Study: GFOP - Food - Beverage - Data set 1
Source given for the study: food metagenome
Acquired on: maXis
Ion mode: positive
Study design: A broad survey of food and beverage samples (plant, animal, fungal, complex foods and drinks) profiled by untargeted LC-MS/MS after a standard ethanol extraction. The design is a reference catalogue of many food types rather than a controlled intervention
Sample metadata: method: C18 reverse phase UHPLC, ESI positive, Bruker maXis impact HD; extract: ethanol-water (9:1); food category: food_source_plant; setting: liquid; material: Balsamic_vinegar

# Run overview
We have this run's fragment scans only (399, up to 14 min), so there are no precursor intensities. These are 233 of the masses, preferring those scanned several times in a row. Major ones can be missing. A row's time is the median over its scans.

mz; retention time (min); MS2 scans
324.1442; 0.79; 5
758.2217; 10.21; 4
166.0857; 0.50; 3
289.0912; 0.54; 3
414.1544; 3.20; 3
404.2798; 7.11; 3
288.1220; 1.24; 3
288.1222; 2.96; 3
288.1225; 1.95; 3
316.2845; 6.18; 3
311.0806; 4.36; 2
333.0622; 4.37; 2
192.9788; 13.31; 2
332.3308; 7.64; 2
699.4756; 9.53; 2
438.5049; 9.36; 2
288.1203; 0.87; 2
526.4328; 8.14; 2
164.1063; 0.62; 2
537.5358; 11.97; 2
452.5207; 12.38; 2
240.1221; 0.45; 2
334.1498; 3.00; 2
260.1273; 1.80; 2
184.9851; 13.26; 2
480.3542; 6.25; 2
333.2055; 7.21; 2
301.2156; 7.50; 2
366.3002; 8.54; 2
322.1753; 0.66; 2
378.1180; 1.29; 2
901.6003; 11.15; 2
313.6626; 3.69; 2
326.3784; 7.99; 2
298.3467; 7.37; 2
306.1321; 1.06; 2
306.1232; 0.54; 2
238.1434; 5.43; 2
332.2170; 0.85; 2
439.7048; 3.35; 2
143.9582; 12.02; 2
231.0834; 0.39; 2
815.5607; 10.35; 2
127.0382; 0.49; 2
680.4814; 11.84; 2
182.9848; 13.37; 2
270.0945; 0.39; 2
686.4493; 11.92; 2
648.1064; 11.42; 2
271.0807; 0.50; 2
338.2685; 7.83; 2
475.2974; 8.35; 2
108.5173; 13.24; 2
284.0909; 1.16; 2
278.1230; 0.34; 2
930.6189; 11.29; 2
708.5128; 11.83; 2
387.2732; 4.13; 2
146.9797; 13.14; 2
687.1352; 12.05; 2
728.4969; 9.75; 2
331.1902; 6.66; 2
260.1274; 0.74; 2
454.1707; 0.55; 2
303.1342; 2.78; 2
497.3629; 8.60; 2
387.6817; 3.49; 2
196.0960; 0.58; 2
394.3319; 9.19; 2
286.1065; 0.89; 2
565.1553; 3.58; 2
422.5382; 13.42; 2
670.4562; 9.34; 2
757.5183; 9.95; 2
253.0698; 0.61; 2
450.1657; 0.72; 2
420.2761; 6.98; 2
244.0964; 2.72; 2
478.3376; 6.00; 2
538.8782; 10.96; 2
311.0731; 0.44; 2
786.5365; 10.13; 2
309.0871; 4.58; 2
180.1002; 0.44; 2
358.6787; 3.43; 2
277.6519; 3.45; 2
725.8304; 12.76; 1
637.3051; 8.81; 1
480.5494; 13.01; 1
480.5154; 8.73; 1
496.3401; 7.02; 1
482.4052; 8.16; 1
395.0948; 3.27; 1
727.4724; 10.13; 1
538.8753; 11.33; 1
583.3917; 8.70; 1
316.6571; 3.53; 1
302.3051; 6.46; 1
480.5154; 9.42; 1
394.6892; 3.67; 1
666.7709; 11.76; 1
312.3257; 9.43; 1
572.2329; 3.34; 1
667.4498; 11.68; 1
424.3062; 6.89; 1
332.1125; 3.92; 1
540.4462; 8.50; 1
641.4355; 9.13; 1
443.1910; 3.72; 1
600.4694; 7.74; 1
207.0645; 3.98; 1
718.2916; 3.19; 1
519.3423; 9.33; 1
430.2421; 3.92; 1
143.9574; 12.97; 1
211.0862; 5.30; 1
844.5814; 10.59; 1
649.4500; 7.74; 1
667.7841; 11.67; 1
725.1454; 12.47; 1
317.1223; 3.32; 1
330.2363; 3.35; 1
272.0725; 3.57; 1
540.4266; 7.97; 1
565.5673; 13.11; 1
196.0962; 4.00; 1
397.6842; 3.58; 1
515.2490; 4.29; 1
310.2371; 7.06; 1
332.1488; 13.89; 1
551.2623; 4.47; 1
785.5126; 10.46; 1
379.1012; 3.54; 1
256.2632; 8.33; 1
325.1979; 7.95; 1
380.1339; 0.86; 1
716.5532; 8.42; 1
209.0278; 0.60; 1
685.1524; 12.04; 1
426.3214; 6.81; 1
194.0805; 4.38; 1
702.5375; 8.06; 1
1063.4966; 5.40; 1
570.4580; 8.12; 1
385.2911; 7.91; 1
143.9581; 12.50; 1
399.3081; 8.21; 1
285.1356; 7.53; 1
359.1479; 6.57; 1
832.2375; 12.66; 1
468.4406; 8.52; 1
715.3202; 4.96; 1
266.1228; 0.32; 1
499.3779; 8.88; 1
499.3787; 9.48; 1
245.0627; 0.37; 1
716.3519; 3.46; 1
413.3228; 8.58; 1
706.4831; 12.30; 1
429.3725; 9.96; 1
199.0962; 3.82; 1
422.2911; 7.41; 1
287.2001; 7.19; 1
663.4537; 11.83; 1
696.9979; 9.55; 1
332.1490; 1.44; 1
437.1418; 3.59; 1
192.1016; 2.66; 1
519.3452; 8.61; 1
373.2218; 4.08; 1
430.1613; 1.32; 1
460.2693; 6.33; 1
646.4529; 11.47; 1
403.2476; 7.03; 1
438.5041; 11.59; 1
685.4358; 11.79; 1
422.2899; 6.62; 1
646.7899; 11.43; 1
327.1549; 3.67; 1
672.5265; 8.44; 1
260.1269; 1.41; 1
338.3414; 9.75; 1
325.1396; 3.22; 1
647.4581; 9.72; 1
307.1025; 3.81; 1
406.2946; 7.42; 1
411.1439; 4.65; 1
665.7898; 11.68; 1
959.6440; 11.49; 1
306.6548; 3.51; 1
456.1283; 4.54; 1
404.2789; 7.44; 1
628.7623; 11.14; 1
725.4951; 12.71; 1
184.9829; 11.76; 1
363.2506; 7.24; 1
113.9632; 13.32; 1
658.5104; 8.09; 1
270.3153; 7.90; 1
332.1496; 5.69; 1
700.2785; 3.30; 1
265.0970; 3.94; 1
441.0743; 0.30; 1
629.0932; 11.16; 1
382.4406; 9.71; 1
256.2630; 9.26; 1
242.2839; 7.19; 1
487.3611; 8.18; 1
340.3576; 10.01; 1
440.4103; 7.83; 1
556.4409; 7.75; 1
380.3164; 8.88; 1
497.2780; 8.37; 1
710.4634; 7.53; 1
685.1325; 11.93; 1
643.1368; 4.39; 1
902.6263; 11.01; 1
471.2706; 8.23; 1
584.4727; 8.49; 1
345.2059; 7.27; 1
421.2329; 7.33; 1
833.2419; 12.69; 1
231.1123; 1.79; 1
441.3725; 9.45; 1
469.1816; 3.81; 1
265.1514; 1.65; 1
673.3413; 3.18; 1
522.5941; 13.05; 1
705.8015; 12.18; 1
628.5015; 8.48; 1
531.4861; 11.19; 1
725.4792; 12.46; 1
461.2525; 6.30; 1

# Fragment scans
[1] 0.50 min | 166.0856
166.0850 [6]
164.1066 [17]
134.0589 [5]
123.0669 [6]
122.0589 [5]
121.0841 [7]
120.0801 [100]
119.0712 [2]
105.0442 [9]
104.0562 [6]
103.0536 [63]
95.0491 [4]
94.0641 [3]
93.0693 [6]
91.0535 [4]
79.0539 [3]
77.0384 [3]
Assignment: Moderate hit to Phenylalanine, c1ccccc1CC(N)C(=O)O; C9H11NO2 as [M+H]+. The formula is firmer than the structure.
Peak formulas, by exact mass:
79.0539 C6H7+ (C3H5NO2 lost)
91.0535 C7H7+ (C2H5NO2 lost)
93.0693 C7H9+ (C2H3NO2 lost)
95.0491 C6H7O+ (C3H5NO lost)
103.0536 C8H7+ (CH5NO2 lost)
120.0801 C8H10N+ (CH2O2 lost)
166.0850 C9H12NO2+ precursor

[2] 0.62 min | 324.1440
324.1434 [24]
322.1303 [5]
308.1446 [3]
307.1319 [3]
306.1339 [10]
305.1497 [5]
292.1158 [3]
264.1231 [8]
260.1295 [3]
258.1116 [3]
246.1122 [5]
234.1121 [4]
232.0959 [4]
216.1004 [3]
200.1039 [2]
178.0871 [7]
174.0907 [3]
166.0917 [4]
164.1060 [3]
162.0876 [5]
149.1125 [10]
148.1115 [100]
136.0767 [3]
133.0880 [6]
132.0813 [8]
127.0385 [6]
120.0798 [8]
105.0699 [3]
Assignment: Likely formula C16H21NO6 ([M+H]+, ion C16H22NO6+). (p = 0.71).
Peak formulas, by exact mass:
120.0798 C8H10N+
127.0385 C6H7O3+
132.0813 C9H10N+
148.1115 C10H14N+
232.0959 C13H14NO3+ (C3H8O3 lost)
246.1122 C14H16NO3+ (C2H6O3 lost)
264.1231 C14H18NO4+ (C2H4O2 lost)
306.1339 C16H20NO5+ (H2O lost)
324.1434 C16H22NO6+ precursor

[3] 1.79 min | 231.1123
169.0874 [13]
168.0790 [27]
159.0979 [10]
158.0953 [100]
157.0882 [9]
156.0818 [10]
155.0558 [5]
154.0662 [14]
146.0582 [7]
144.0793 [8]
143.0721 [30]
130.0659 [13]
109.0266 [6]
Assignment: Tetrahydroharman-3-carboxylic acid, C13H14N2O2, [M+H]+, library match (level 2). SMILES CC1NC(C(=O)O)Cc2c1[nH]c1ccccc21. Class: Alkaloids and derivatives / Harmala alkaloids.
Peak formulas, by exact mass:
143.0721 C10H9N+•
144.0793 C10H10N+ (C3H5NO2 lost)
158.0953 C11H12N+ (C2H3NO2 lost)
169.0874 C12H11N+•

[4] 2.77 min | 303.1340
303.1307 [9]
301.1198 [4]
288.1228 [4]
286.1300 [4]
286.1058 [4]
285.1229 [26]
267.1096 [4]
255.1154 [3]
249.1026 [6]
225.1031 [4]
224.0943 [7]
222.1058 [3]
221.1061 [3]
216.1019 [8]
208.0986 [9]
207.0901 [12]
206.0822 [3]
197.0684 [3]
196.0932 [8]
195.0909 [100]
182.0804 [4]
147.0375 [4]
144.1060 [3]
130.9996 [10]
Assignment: Tentatively Aspergillspin B, OCC(O)C(O)CC(O)c1nccc2c1[nH]c1ccccc12 (C16H18N2O4, [M+H]+). (p = 0.61).
Ranked candidates for C16H18N2O4 [M+H]+:
Aspergillspin B, OCC(O)C(O)CC(O)c1nccc2c1[nH]c1ccccc12: 0.61
other: 0.39
Peak formulas, by exact mass:
182.0804 C9H12NO3+
195.0909 C13H11N2+
207.0901 C14H11N2+
216.1019 C13H14NO2+ (C3H5NO2 lost)
249.1026 C16H13N2O+ (3 H2O lost)
285.1229 C16H17N2O3+ (H2O lost)
286.1058 C16H16NO4+ (NH3 lost)
303.1307 C16H19N2O4+ precursor

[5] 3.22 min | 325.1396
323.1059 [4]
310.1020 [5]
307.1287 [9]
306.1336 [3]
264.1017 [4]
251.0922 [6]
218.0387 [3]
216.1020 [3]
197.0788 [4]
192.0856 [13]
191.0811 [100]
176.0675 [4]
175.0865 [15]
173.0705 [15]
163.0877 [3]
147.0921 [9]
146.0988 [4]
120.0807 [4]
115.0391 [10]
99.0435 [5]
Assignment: [M+H]+ of C15H20N2O6, probably Quinoxalinedione + 2Methyl +, Cc1cc2[nH]c(=O)c(=O)n(CC(O)C(O)C(O)CO)c2cc1C. (p = 0.76).
Ranked candidates for C15H20N2O6 [M+H]+:
Quinoxalinedione + 2Methyl +, Cc1cc2[nH]c(=O)c(=O)n(CC(O)C(O)C(O)CO)c2cc1C: 0.76
Cc1cc2[nH]c(=O)c(=O)[nH]c2c(CC(O)C(O)C(O)CO)c1C: 0.05
other: 0.19
Peak formulas, by exact mass:
99.0435 C5H7O2+
115.0391 C5H7O3+
173.0705 C10H9N2O+
175.0865 C10H11N2O+
191.0811 C10H11N2O2+
307.1287 C15H19N2O5+ (H2O lost)

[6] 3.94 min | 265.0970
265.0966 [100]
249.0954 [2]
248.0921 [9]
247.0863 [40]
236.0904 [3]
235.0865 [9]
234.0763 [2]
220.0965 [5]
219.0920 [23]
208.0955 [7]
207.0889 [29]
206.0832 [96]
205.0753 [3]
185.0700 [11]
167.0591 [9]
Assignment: [M+H]+ of C16H12N2O2, probably Perlolyrine, OCc1ccc(-c2nccc3c2[nH]c2ccccc23)o1. (p = 0.74).
Ranked candidates for C16H12N2O2 [M+H]+:
Perlolyrine, OCc1ccc(-c2nccc3c2[nH]c2ccccc23)o1: 0.74
other: 0.26
Peak formulas, by exact mass:
167.0591 C11H7N2+ (C5H6O2 lost)
185.0700 C11H9N2O+ (C5H4O lost)
206.0832 C14H10N2+•
219.0920 C15H11N2+ (CH2O2 lost)
235.0865 C15H11N2O+ (CH2O lost)
247.0863 C16H11N2O+ (H2O lost)
265.0966 C16H13N2O2+ precursor

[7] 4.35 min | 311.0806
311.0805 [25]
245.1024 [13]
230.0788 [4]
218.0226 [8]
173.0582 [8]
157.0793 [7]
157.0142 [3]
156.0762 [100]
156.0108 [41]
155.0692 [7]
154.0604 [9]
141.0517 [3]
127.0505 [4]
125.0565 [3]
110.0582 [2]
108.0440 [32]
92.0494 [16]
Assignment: [M+H]+ of C12H14N4O4S, probably Sulfadimethoxine, COc1cc(NS(=O)(=O)c2ccc(N)cc2)nc(OC)n1. (p = 0.79).
Ranked candidates for C12H14N4O4S [M+H]+:
Sulfadimethoxine, COc1cc(NS(=O)(=O)c2ccc(N)cc2)nc(OC)n1: 0.79
sulphamoprine, COc1cc(OC)nc(NS(=O)(=O)c2ccc(N)cc2)n1: 0.09
Sulfadoxine, COc1ncnc(NS(=O)(=O)c2ccc(N)cc2)c1OC: 0.05
other: 0.07
Peak formulas, by exact mass:
92.0494 C6H6N+
108.0440 C6H6NO+
154.0604 C6H8N3O2+
155.0692 C8H11O3+
156.0108 C6H6NO2S+
156.0762 C6H10N3O2+
218.0226 C6H8N3O4S+ (C6H7N lost)
245.1024 C12H13N4O2+ (H2O2S lost)
311.0805 C12H15N4O4S+ precursor

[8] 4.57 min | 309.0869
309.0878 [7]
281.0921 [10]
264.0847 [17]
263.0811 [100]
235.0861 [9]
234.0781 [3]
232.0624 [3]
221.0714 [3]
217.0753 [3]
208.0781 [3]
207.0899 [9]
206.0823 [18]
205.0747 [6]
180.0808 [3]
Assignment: [M+H]+ of C17H12N2O4, probably Flazin, O=C(O)c1cc2c([nH]c3ccccc32)c(-c2ccc(CO)o2)n1. (p = 0.81). Class: Harmala alkaloids.
Ranked candidates for C17H12N2O4 [M+H]+:
Flazin, O=C(O)c1cc2c([nH]c3ccccc32)c(-c2ccc(CO)o2)n1: 0.81
other: 0.19
Peak formulas, by exact mass:
205.0747 C14H9N2+
206.0823 C14H10N2+•
207.0899 C14H11N2+
235.0861 C15H11N2O+ (C2H2O3 lost)
263.0811 C16H11N2O2+ (CH2O2 lost)
281.0921 C16H13N2O3+ (CO lost)
309.0878 C17H13N2O4+ precursor

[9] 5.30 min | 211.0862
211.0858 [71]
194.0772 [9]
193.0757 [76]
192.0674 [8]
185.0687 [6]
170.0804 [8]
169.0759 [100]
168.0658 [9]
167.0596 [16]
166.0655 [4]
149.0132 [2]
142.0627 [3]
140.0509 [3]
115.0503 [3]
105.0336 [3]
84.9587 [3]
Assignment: Neutral formula C13H10N2O ([M+H]+); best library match 1-acetyl beta carboline, SMILES CC(=O)c1nccc2c1[nH]c1ccccc12. Class: Alkaloids and derivatives / Harmala alkaloids.
Peak formulas, by exact mass:
167.0596 C11H7N2+ (C2H4O lost)
169.0759 C11H9N2+ (C2H2O lost)
193.0757 C13H9N2+ (H2O lost)
211.0858 C13H11N2O+ precursor

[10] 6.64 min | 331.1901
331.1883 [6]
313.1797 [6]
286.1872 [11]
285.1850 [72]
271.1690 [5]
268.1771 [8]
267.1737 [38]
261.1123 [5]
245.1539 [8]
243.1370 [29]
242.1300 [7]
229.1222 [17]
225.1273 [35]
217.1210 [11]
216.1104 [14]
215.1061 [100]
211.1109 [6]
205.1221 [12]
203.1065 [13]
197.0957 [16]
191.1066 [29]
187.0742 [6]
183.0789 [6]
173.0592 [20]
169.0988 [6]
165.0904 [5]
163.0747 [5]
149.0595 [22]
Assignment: Level 2: carnosol | C20H26O4 | [M+H]+ | CC(C)c1cc2c(c(O)c1O)C13CCCC(C)(C)C1CC2OC3=O.
Peak formulas, by exact mass:
149.0595 C9H9O2+
165.0904 C10H13O2+
173.0592 C11H9O2+
183.0789 C13H11O+
187.0742 C12H11O2+
191.1066 C12H15O2+
197.0957 C14H13O+
203.1065 C13H15O2+
205.1221 C13H17O2+
211.1109 C15H15O+
215.1061 C14H15O2+
217.1210 C14H17O2+
225.1273 C16H17O+
229.1222 C15H17O2+
243.1370 C16H19O2+ (C4H8O2 lost)
245.1539 C16H21O2+ (C4H6O2 lost)
261.1123 C15H17O4+ (C5H10 lost)
267.1737 C19H23O+ (CH2O2 + H2O lost)
271.1690 C18H23O2+ (C2H4O2 lost)
285.1850 C19H25O2+ (CH2O2 lost)
313.1797 C20H25O3+ (H2O lost)
331.1883 C20H27O4+ precursor

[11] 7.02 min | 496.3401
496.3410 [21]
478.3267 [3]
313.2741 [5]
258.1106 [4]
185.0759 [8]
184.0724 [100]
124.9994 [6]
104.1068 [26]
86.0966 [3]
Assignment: [M+H]+ of LPC 16:0, C24H50NO7P (rule-based lipid annotation).
Peak formulas, by exact mass:
104.1068 C5H14NO+
124.9994 C2H6O4P+
184.0724 C5H15NO4P+
313.2741 C19H37O3+
496.3410 C24H51NO7P+ precursor

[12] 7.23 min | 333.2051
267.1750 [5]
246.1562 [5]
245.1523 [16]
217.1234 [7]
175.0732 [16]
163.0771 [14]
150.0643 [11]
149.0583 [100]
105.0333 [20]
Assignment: Likely Carnosic acid, CC(C)c1cc2c(c(O)c1O)C1(C(=O)O)CCCC(C)(C)C1CC2 or a close isomer (C20H28O4, [M+H]+). (p = 0.79). Class: Prenol lipids. This scan alone may not settle the call.
Ranked candidates for C20H28O4 [M+H]+:
Carnosic acid, CC(C)c1cc2c(c(O)c1O)C1(C(=O)O)CCCC(C)(C)C1CC2: 0.47
CC(C)c1cc(O)c2c(c1O)CCC1C(C)(C)CCCC21C(=O)O: 0.09
CC(C)c1cc2c(c(O)c1O)C1(OC=O)CCCC(C)(C)C1CC2: 0.08
other: 0.36
Peak formulas, by exact mass:
105.0333 C7H5O+
149.0583 C9H9O2+
245.1523 C16H21O2+ (C4H8O2 lost)

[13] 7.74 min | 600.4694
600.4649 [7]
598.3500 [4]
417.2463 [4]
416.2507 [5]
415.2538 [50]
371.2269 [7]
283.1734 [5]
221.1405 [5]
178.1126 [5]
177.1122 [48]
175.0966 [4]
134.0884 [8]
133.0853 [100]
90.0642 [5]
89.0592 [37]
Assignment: Likely Polidocanol, CCCCCCCCCCCCOCCOCCOCCOCCOCCOCCOCCOCCOCCO or a close isomer (C30H62O10, [M+NH4]+). (p = 0.73). Class: Organooxygen compounds.
Peak formulas, by exact mass:
89.0592 C4H9O2+
133.0853 C6H13O3+
177.1122 C8H17O4+
283.1734 C12H27O7+
371.2269 C16H35O9+
415.2538 C18H39O10+
600.4649 C30H66NO10+ precursor

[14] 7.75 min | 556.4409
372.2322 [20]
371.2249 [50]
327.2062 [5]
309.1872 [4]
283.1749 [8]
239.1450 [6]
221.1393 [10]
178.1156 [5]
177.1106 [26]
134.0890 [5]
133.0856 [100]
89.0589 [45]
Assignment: Likely Octaethylene glycol monododecyl ether, CCCCCCCCCCCCOCCOCCOCCOCCOCCOCCOCCOCCO or a close isomer (C28H58O9, [M+NH4]+). (p = 0.73).
Peak formulas, by exact mass:
89.0589 C4H9O2+
133.0856 C6H13O3+
177.1106 C8H17O4+
221.1393 C13H19NO2+•
283.1749 C12H27O7+
371.2249 C16H35O9+

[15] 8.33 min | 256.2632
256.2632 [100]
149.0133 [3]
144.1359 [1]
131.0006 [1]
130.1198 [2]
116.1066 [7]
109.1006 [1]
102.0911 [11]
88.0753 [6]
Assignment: Likely Palmitamide, CCCCCCCCCCCCCCCC(N)=O or a close isomer (C16H33NO, [M+H]+). (p = 0.74). Class: Fatty Acyls.
Peak formulas, by exact mass:
88.0753 C4H10NO+
102.0911 C5H12NO+
109.1006 C8H13+
116.1066 C6H14NO+
256.2632 C16H34NO+ precursor

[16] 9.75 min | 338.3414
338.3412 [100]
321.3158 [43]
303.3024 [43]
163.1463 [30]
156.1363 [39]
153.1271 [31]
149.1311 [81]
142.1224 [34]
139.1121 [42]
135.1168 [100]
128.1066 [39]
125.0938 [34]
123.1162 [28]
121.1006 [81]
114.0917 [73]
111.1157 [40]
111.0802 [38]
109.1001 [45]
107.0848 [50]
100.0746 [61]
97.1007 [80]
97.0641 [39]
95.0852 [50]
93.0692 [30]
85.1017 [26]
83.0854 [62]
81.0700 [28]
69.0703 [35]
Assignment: C22H43NO, seen as [M+H]+: FA 22:1 amide.
Peak formulas, by exact mass:
69.0703 C5H9+
81.0700 C6H9+
83.0854 C6H11+
85.1017 C6H13+
93.0692 C7H9+
95.0852 C7H11+
97.0641 C6H9O+
97.1007 C7H13+
100.0746 C5H10NO+
107.0848 C8H11+
109.1001 C8H13+
111.0802 C7H11O+
111.1157 C8H15+
114.0917 C6H12NO+
121.1006 C9H13+
123.1162 C9H15+
128.1066 C7H14NO+
135.1168 C10H15+
139.1121 C9H15O+
142.1224 C8H16NO+
149.1311 C11H17+
153.1271 C10H17O+
303.3024 C22H39+ (H2O + NH3 lost)
338.3412 C22H44NO+ precursor

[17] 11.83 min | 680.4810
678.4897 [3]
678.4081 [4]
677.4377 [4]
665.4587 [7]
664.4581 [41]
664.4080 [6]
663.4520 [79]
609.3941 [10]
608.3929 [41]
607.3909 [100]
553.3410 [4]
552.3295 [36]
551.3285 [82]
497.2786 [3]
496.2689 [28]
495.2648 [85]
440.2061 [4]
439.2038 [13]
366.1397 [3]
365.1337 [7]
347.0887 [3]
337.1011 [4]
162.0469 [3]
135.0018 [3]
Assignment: [M+NH4]+ of C42H63O4P, probably Tris(2,4-di-tert-butylphenyl)phosphate, CC(C)(C)c1ccc(OP(=O)(Oc2ccc(C(C)(C)C)cc2C(C)(C)C)Oc2ccc(C(C)(C)C)cc2C(C)(C)C)c(C(C)(C)C)c1. (p = 0.80). Class: Organic phosphoric acids and derivatives.
Ranked candidates for C42H63O4P [M+NH4]+:
Tris(2,4-di-tert-butylphenyl)phosphate, CC(C)(C)c1ccc(OP(=O)(Oc2ccc(C(C)(C)C)cc2C(C)(C)C)Oc2ccc(C(C)(C)C)cc2C(C)(C)C)c(C(C)(C)C)c1: 0.80
other: 0.20
Peak formulas, by exact mass:
439.2038 C26H32O4P+
495.2648 C30H40O4P+
551.3285 C34H48O4P+
607.3909 C38H56O4P+ (C4H11N lost)
663.4520 C42H64O4P+ (NH3 lost)
664.4581 C42H65O4P+•

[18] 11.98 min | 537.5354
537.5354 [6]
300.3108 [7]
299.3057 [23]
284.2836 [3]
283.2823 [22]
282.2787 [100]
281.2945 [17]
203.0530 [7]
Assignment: Tentatively N-[2-(hexadecanoylamino)ethyl]hexadecanamide, CCCCCCCCCCCCCCCC(=O)NCCNC(=O)CCCCCCCCCCCCCCC or a related isomer (C34H68N2O2, [M+H]+). (p = 0.68). Class: Fatty Acyls.
Peak formulas, by exact mass:
281.2945 C18H37N2+
282.2787 C18H36NO+
299.3057 C18H39N2O+
537.5354 C34H69N2O2+ precursor

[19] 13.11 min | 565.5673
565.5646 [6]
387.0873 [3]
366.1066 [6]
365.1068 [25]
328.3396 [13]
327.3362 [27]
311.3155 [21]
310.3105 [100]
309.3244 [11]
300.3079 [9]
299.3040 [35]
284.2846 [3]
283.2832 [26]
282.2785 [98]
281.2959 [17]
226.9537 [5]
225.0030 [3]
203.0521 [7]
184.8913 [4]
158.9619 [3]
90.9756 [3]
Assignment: Likely N-[2-(hexadecanoylamino)ethyl]octadecanamide, CCCCCCCCCCCCCCCCCC(=O)NCCNC(=O)CCCCCCCCCCCCCCC or a close isomer (C36H72N2O2, [M+H]+). (p = 0.72).
Peak formulas, by exact mass:
282.2785 C18H36NO+
299.3040 C18H39N2O+
309.3244 C20H41N2+
310.3105 C20H40NO+
327.3362 C20H43N2O+
565.5646 C36H73N2O2+ precursor

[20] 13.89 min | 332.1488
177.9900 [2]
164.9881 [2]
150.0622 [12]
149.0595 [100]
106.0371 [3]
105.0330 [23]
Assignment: Likely Diethylene glycol dibenzoate, O=C(OCCOCCOC(=O)c1ccccc1)c1ccccc1 or a close isomer (C18H18O5, [M+NH4]+). (p = 0.89). Class: Benzene and substituted derivatives.
Ranked candidates for C18H18O5 [M+NH4]+:
Diethylene glycol dibenzoate, O=C(OCCOCCOC(=O)c1ccccc1)c1ccccc1: 0.49
other: 0.51
Peak formulas, by exact mass:
105.0330 C7H5O+
149.0595 C9H9O2+

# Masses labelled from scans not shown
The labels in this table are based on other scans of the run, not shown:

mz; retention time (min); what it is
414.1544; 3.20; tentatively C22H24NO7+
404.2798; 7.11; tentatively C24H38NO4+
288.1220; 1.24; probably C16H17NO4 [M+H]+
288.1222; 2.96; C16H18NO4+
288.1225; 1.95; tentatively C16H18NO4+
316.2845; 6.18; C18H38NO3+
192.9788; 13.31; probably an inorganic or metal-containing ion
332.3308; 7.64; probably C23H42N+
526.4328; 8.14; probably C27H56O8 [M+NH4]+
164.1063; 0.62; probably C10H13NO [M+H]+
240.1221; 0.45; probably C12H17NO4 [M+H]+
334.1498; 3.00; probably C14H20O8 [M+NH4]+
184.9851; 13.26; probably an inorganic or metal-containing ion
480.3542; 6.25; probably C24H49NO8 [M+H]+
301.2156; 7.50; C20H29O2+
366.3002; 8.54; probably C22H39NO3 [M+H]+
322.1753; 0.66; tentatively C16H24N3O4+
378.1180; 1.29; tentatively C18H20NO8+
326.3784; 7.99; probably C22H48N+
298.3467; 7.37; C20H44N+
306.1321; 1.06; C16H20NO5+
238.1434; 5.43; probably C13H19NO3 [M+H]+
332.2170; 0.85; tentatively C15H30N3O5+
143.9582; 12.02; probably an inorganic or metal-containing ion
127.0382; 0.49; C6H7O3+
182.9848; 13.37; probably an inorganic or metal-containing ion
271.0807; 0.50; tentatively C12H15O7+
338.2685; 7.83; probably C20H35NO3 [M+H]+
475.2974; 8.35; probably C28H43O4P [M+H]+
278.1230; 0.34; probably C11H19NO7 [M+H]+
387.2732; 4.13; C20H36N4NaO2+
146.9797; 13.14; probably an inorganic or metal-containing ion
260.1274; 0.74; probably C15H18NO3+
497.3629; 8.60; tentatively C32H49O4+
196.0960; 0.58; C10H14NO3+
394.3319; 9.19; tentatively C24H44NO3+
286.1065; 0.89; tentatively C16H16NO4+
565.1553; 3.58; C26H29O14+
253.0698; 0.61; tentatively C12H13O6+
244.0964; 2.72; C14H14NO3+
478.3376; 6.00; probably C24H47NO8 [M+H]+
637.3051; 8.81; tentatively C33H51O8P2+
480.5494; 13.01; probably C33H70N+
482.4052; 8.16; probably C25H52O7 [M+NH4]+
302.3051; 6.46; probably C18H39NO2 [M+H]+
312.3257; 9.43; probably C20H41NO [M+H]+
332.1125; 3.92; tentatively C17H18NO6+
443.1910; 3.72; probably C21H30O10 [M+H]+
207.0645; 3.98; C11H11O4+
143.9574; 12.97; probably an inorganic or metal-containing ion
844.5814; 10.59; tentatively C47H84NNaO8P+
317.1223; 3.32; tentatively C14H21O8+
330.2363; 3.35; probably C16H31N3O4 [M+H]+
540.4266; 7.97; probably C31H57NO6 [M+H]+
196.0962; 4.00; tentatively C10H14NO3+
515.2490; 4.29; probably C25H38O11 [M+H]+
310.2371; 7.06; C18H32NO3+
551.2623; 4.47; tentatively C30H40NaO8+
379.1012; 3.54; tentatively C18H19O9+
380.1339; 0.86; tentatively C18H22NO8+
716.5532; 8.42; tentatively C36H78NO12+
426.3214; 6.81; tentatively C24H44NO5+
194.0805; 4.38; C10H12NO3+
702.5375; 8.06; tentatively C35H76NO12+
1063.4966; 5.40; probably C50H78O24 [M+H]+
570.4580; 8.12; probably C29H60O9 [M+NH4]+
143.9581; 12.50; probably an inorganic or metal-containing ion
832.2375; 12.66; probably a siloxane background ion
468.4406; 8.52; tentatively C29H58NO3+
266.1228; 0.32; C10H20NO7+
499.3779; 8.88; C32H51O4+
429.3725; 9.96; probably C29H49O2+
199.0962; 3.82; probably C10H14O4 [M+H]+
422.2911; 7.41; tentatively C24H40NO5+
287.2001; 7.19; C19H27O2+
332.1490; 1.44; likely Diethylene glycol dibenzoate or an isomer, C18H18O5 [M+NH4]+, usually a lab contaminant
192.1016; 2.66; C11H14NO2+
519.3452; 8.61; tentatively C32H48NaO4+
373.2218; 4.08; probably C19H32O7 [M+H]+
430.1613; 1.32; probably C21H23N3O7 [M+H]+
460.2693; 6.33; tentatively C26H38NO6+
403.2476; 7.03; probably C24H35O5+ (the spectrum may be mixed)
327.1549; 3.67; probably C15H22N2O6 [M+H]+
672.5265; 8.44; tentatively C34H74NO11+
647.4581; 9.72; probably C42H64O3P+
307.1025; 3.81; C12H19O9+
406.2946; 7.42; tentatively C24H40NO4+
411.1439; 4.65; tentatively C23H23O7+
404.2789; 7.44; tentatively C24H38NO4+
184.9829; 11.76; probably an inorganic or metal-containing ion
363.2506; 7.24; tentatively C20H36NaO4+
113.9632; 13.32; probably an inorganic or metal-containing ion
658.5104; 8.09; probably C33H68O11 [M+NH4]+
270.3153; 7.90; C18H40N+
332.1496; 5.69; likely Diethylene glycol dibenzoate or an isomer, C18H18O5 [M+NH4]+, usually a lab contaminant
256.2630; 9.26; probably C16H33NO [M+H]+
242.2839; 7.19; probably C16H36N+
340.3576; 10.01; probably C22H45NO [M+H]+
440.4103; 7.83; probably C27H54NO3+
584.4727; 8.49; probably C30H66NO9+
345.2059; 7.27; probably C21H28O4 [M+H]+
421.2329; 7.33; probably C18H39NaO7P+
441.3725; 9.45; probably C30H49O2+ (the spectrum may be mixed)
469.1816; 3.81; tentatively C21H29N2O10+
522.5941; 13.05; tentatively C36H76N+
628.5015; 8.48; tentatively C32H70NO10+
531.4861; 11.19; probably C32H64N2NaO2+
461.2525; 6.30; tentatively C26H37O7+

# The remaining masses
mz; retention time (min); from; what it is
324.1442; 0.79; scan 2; probably C16H21NO6 [M+H]+
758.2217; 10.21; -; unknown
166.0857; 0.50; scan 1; tentatively Phenylalanine or an isomer, C9H11NO2 [M+H]+
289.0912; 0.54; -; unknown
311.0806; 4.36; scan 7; likely Sulfadimethoxine, C12H14N4O4S [M+H]+, often an added standard
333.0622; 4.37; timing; probably [M+Na]+ of the molecule that gives 311.0806 (likely Sulfadimethoxine), often an added standard
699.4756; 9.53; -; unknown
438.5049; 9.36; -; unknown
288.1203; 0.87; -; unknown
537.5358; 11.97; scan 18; tentatively N-[2-(hexadecanoylamino)ethyl]hexadecanamide or an isomer, C34H68N2O2 [M+H]+, usually a lab contaminant
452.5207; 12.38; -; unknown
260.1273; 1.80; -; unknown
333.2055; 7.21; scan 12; likely Carnosic acid or an isomer, C20H28O4 [M+H]+
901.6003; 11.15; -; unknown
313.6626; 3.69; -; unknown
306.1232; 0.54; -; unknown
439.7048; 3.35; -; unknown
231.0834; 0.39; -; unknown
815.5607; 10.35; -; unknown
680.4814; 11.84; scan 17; likely Tris(2,4-di-tert-butylphenyl)phosphate, C42H63O4P [M+NH4]+, usually a lab contaminant
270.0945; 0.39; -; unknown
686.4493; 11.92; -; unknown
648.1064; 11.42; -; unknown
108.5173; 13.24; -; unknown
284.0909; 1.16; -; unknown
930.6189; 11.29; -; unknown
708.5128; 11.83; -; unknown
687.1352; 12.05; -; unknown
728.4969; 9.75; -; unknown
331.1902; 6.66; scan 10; putatively carnosol, C20H26O4 [M+H]+
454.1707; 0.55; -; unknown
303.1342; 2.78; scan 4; tentatively Aspergillspin B, C16H18N2O4 [M+H]+
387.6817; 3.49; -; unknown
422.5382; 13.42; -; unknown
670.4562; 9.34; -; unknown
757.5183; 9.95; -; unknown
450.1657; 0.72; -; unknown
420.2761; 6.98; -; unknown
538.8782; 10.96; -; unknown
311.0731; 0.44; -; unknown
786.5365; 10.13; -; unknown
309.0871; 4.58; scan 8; likely Flazin, C17H12N2O4 [M+H]+
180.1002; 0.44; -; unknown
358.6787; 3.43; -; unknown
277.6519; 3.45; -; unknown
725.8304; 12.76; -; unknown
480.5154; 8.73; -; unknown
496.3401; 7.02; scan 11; LPC 16:0, C24H50NO7P [M+H]+
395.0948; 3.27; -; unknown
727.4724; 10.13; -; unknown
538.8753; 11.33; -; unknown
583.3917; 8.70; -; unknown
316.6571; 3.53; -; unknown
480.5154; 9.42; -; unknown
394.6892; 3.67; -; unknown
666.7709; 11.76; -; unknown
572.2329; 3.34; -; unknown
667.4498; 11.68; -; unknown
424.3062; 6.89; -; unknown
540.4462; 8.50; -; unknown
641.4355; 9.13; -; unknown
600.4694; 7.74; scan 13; likely Polidocanol or an isomer, C30H62O10 [M+NH4]+, usually a lab contaminant
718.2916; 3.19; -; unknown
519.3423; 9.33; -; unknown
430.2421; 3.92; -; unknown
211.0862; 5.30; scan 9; putatively 1-acetyl beta carboline, C13H10N2O [M+H]+
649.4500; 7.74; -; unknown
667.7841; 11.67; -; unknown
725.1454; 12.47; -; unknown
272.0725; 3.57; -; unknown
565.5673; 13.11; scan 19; likely N-[2-(hexadecanoylamino)ethyl]octadecanamide or an isomer, C36H72N2O2 [M+H]+, usually a lab contaminant
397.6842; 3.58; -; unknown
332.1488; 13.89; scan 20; likely Diethylene glycol dibenzoate or an isomer, C18H18O5 [M+NH4]+, usually a lab contaminant
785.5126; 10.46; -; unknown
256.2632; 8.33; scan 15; likely Palmitamide or an isomer, C16H33NO [M+H]+, usually a lab contaminant
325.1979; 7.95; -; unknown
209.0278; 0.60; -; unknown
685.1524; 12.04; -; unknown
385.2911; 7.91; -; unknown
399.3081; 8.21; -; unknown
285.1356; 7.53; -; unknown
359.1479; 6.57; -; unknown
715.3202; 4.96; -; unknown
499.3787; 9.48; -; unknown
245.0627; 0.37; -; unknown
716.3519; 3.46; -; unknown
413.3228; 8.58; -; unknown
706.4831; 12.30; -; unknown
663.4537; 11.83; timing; probably [M+H]+ of the molecule that gives 680.4814 (likely Tris(2,4-di-tert-butylphenyl)phosphate), usually a lab contaminant
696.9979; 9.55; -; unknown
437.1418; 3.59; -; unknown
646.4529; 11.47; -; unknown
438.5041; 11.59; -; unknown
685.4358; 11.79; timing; probably [M+Na]+ of the molecule that gives 680.4814 (likely Tris(2,4-di-tert-butylphenyl)phosphate), usually a lab contaminant
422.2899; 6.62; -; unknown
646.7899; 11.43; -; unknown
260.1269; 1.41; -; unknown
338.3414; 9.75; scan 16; putatively FA 22:1 amide, C22H43NO [M+H]+, usually a lab contaminant
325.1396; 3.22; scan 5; likely Quinoxalinedione + 2Methyl +, C15H20N2O6 [M+H]+
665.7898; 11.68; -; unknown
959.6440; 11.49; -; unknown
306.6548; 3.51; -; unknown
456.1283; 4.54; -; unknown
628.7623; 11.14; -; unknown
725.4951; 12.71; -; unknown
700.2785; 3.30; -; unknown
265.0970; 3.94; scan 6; likely Perlolyrine, C16H12N2O2 [M+H]+
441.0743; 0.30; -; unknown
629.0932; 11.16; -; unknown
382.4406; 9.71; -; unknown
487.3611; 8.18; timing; probably [M+Na]+ of the molecule that gives 482.4052 (C25H52O7)
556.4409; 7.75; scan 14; likely Octaethylene glycol monododecyl ether or an isomer, C28H58O9 [M+NH4]+, usually a lab contaminant
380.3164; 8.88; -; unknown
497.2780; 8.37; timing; probably [M+Na]+ of the molecule that gives 475.2974 (C28H43O4P)
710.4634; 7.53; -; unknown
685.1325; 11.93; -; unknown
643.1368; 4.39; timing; probably [2M+Na]+ of the molecule that gives 311.0806 (likely Sulfadimethoxine), often an added standard
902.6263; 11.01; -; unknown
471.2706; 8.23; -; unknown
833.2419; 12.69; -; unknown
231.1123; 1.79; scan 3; putatively Tetrahydroharman-3-carboxylic acid, C13H14N2O2 [M+H]+
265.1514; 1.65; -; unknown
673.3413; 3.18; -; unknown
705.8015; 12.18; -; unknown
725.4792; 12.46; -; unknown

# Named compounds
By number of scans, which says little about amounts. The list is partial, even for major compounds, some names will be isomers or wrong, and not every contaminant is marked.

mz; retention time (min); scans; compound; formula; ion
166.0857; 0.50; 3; tentatively Phenylalanine or an isomer; C9H11NO2; [M+H]+
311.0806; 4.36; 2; likely Sulfadimethoxine, often an added standard; C12H14N4O4S; [M+H]+
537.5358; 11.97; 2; tentatively N-[2-(hexadecanoylamino)ethyl]hexadecanamide or an isomer, usually a lab contaminant; C34H68N2O2; [M+H]+
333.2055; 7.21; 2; likely Carnosic acid or an isomer; C20H28O4; [M+H]+
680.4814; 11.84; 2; likely Tris(2,4-di-tert-butylphenyl)phosphate, usually a lab contaminant; C42H63O4P; [M+NH4]+
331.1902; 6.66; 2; putatively carnosol; C20H26O4; [M+H]+
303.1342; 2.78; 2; tentatively Aspergillspin B; C16H18N2O4; [M+H]+
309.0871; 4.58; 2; likely Flazin; C17H12N2O4; [M+H]+
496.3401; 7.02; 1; LPC 16:0; C24H50NO7P; [M+H]+
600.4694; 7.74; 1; likely Polidocanol or an isomer, usually a lab contaminant; C30H62O10; [M+NH4]+
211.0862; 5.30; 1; putatively 1-acetyl beta carboline; C13H10N2O; [M+H]+
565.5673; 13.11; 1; likely N-[2-(hexadecanoylamino)ethyl]octadecanamide or an isomer, usually a lab contaminant; C36H72N2O2; [M+H]+
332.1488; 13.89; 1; likely Diethylene glycol dibenzoate or an isomer, usually a lab contaminant; C18H18O5; [M+NH4]+
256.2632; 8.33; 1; likely Palmitamide or an isomer, usually a lab contaminant; C16H33NO; [M+H]+
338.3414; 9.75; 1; putatively FA 22:1 amide, usually a lab contaminant; C22H43NO; [M+H]+
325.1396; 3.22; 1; likely Quinoxalinedione + 2Methyl +; C15H20N2O6; [M+H]+
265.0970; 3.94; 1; likely Perlolyrine; C16H12N2O2; [M+H]+
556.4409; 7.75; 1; likely Octaethylene glycol monododecyl ether or an isomer, usually a lab contaminant; C28H58O9; [M+NH4]+
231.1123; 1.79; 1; putatively Tetrahydroharman-3-carboxylic acid; C13H14N2O2; [M+H]+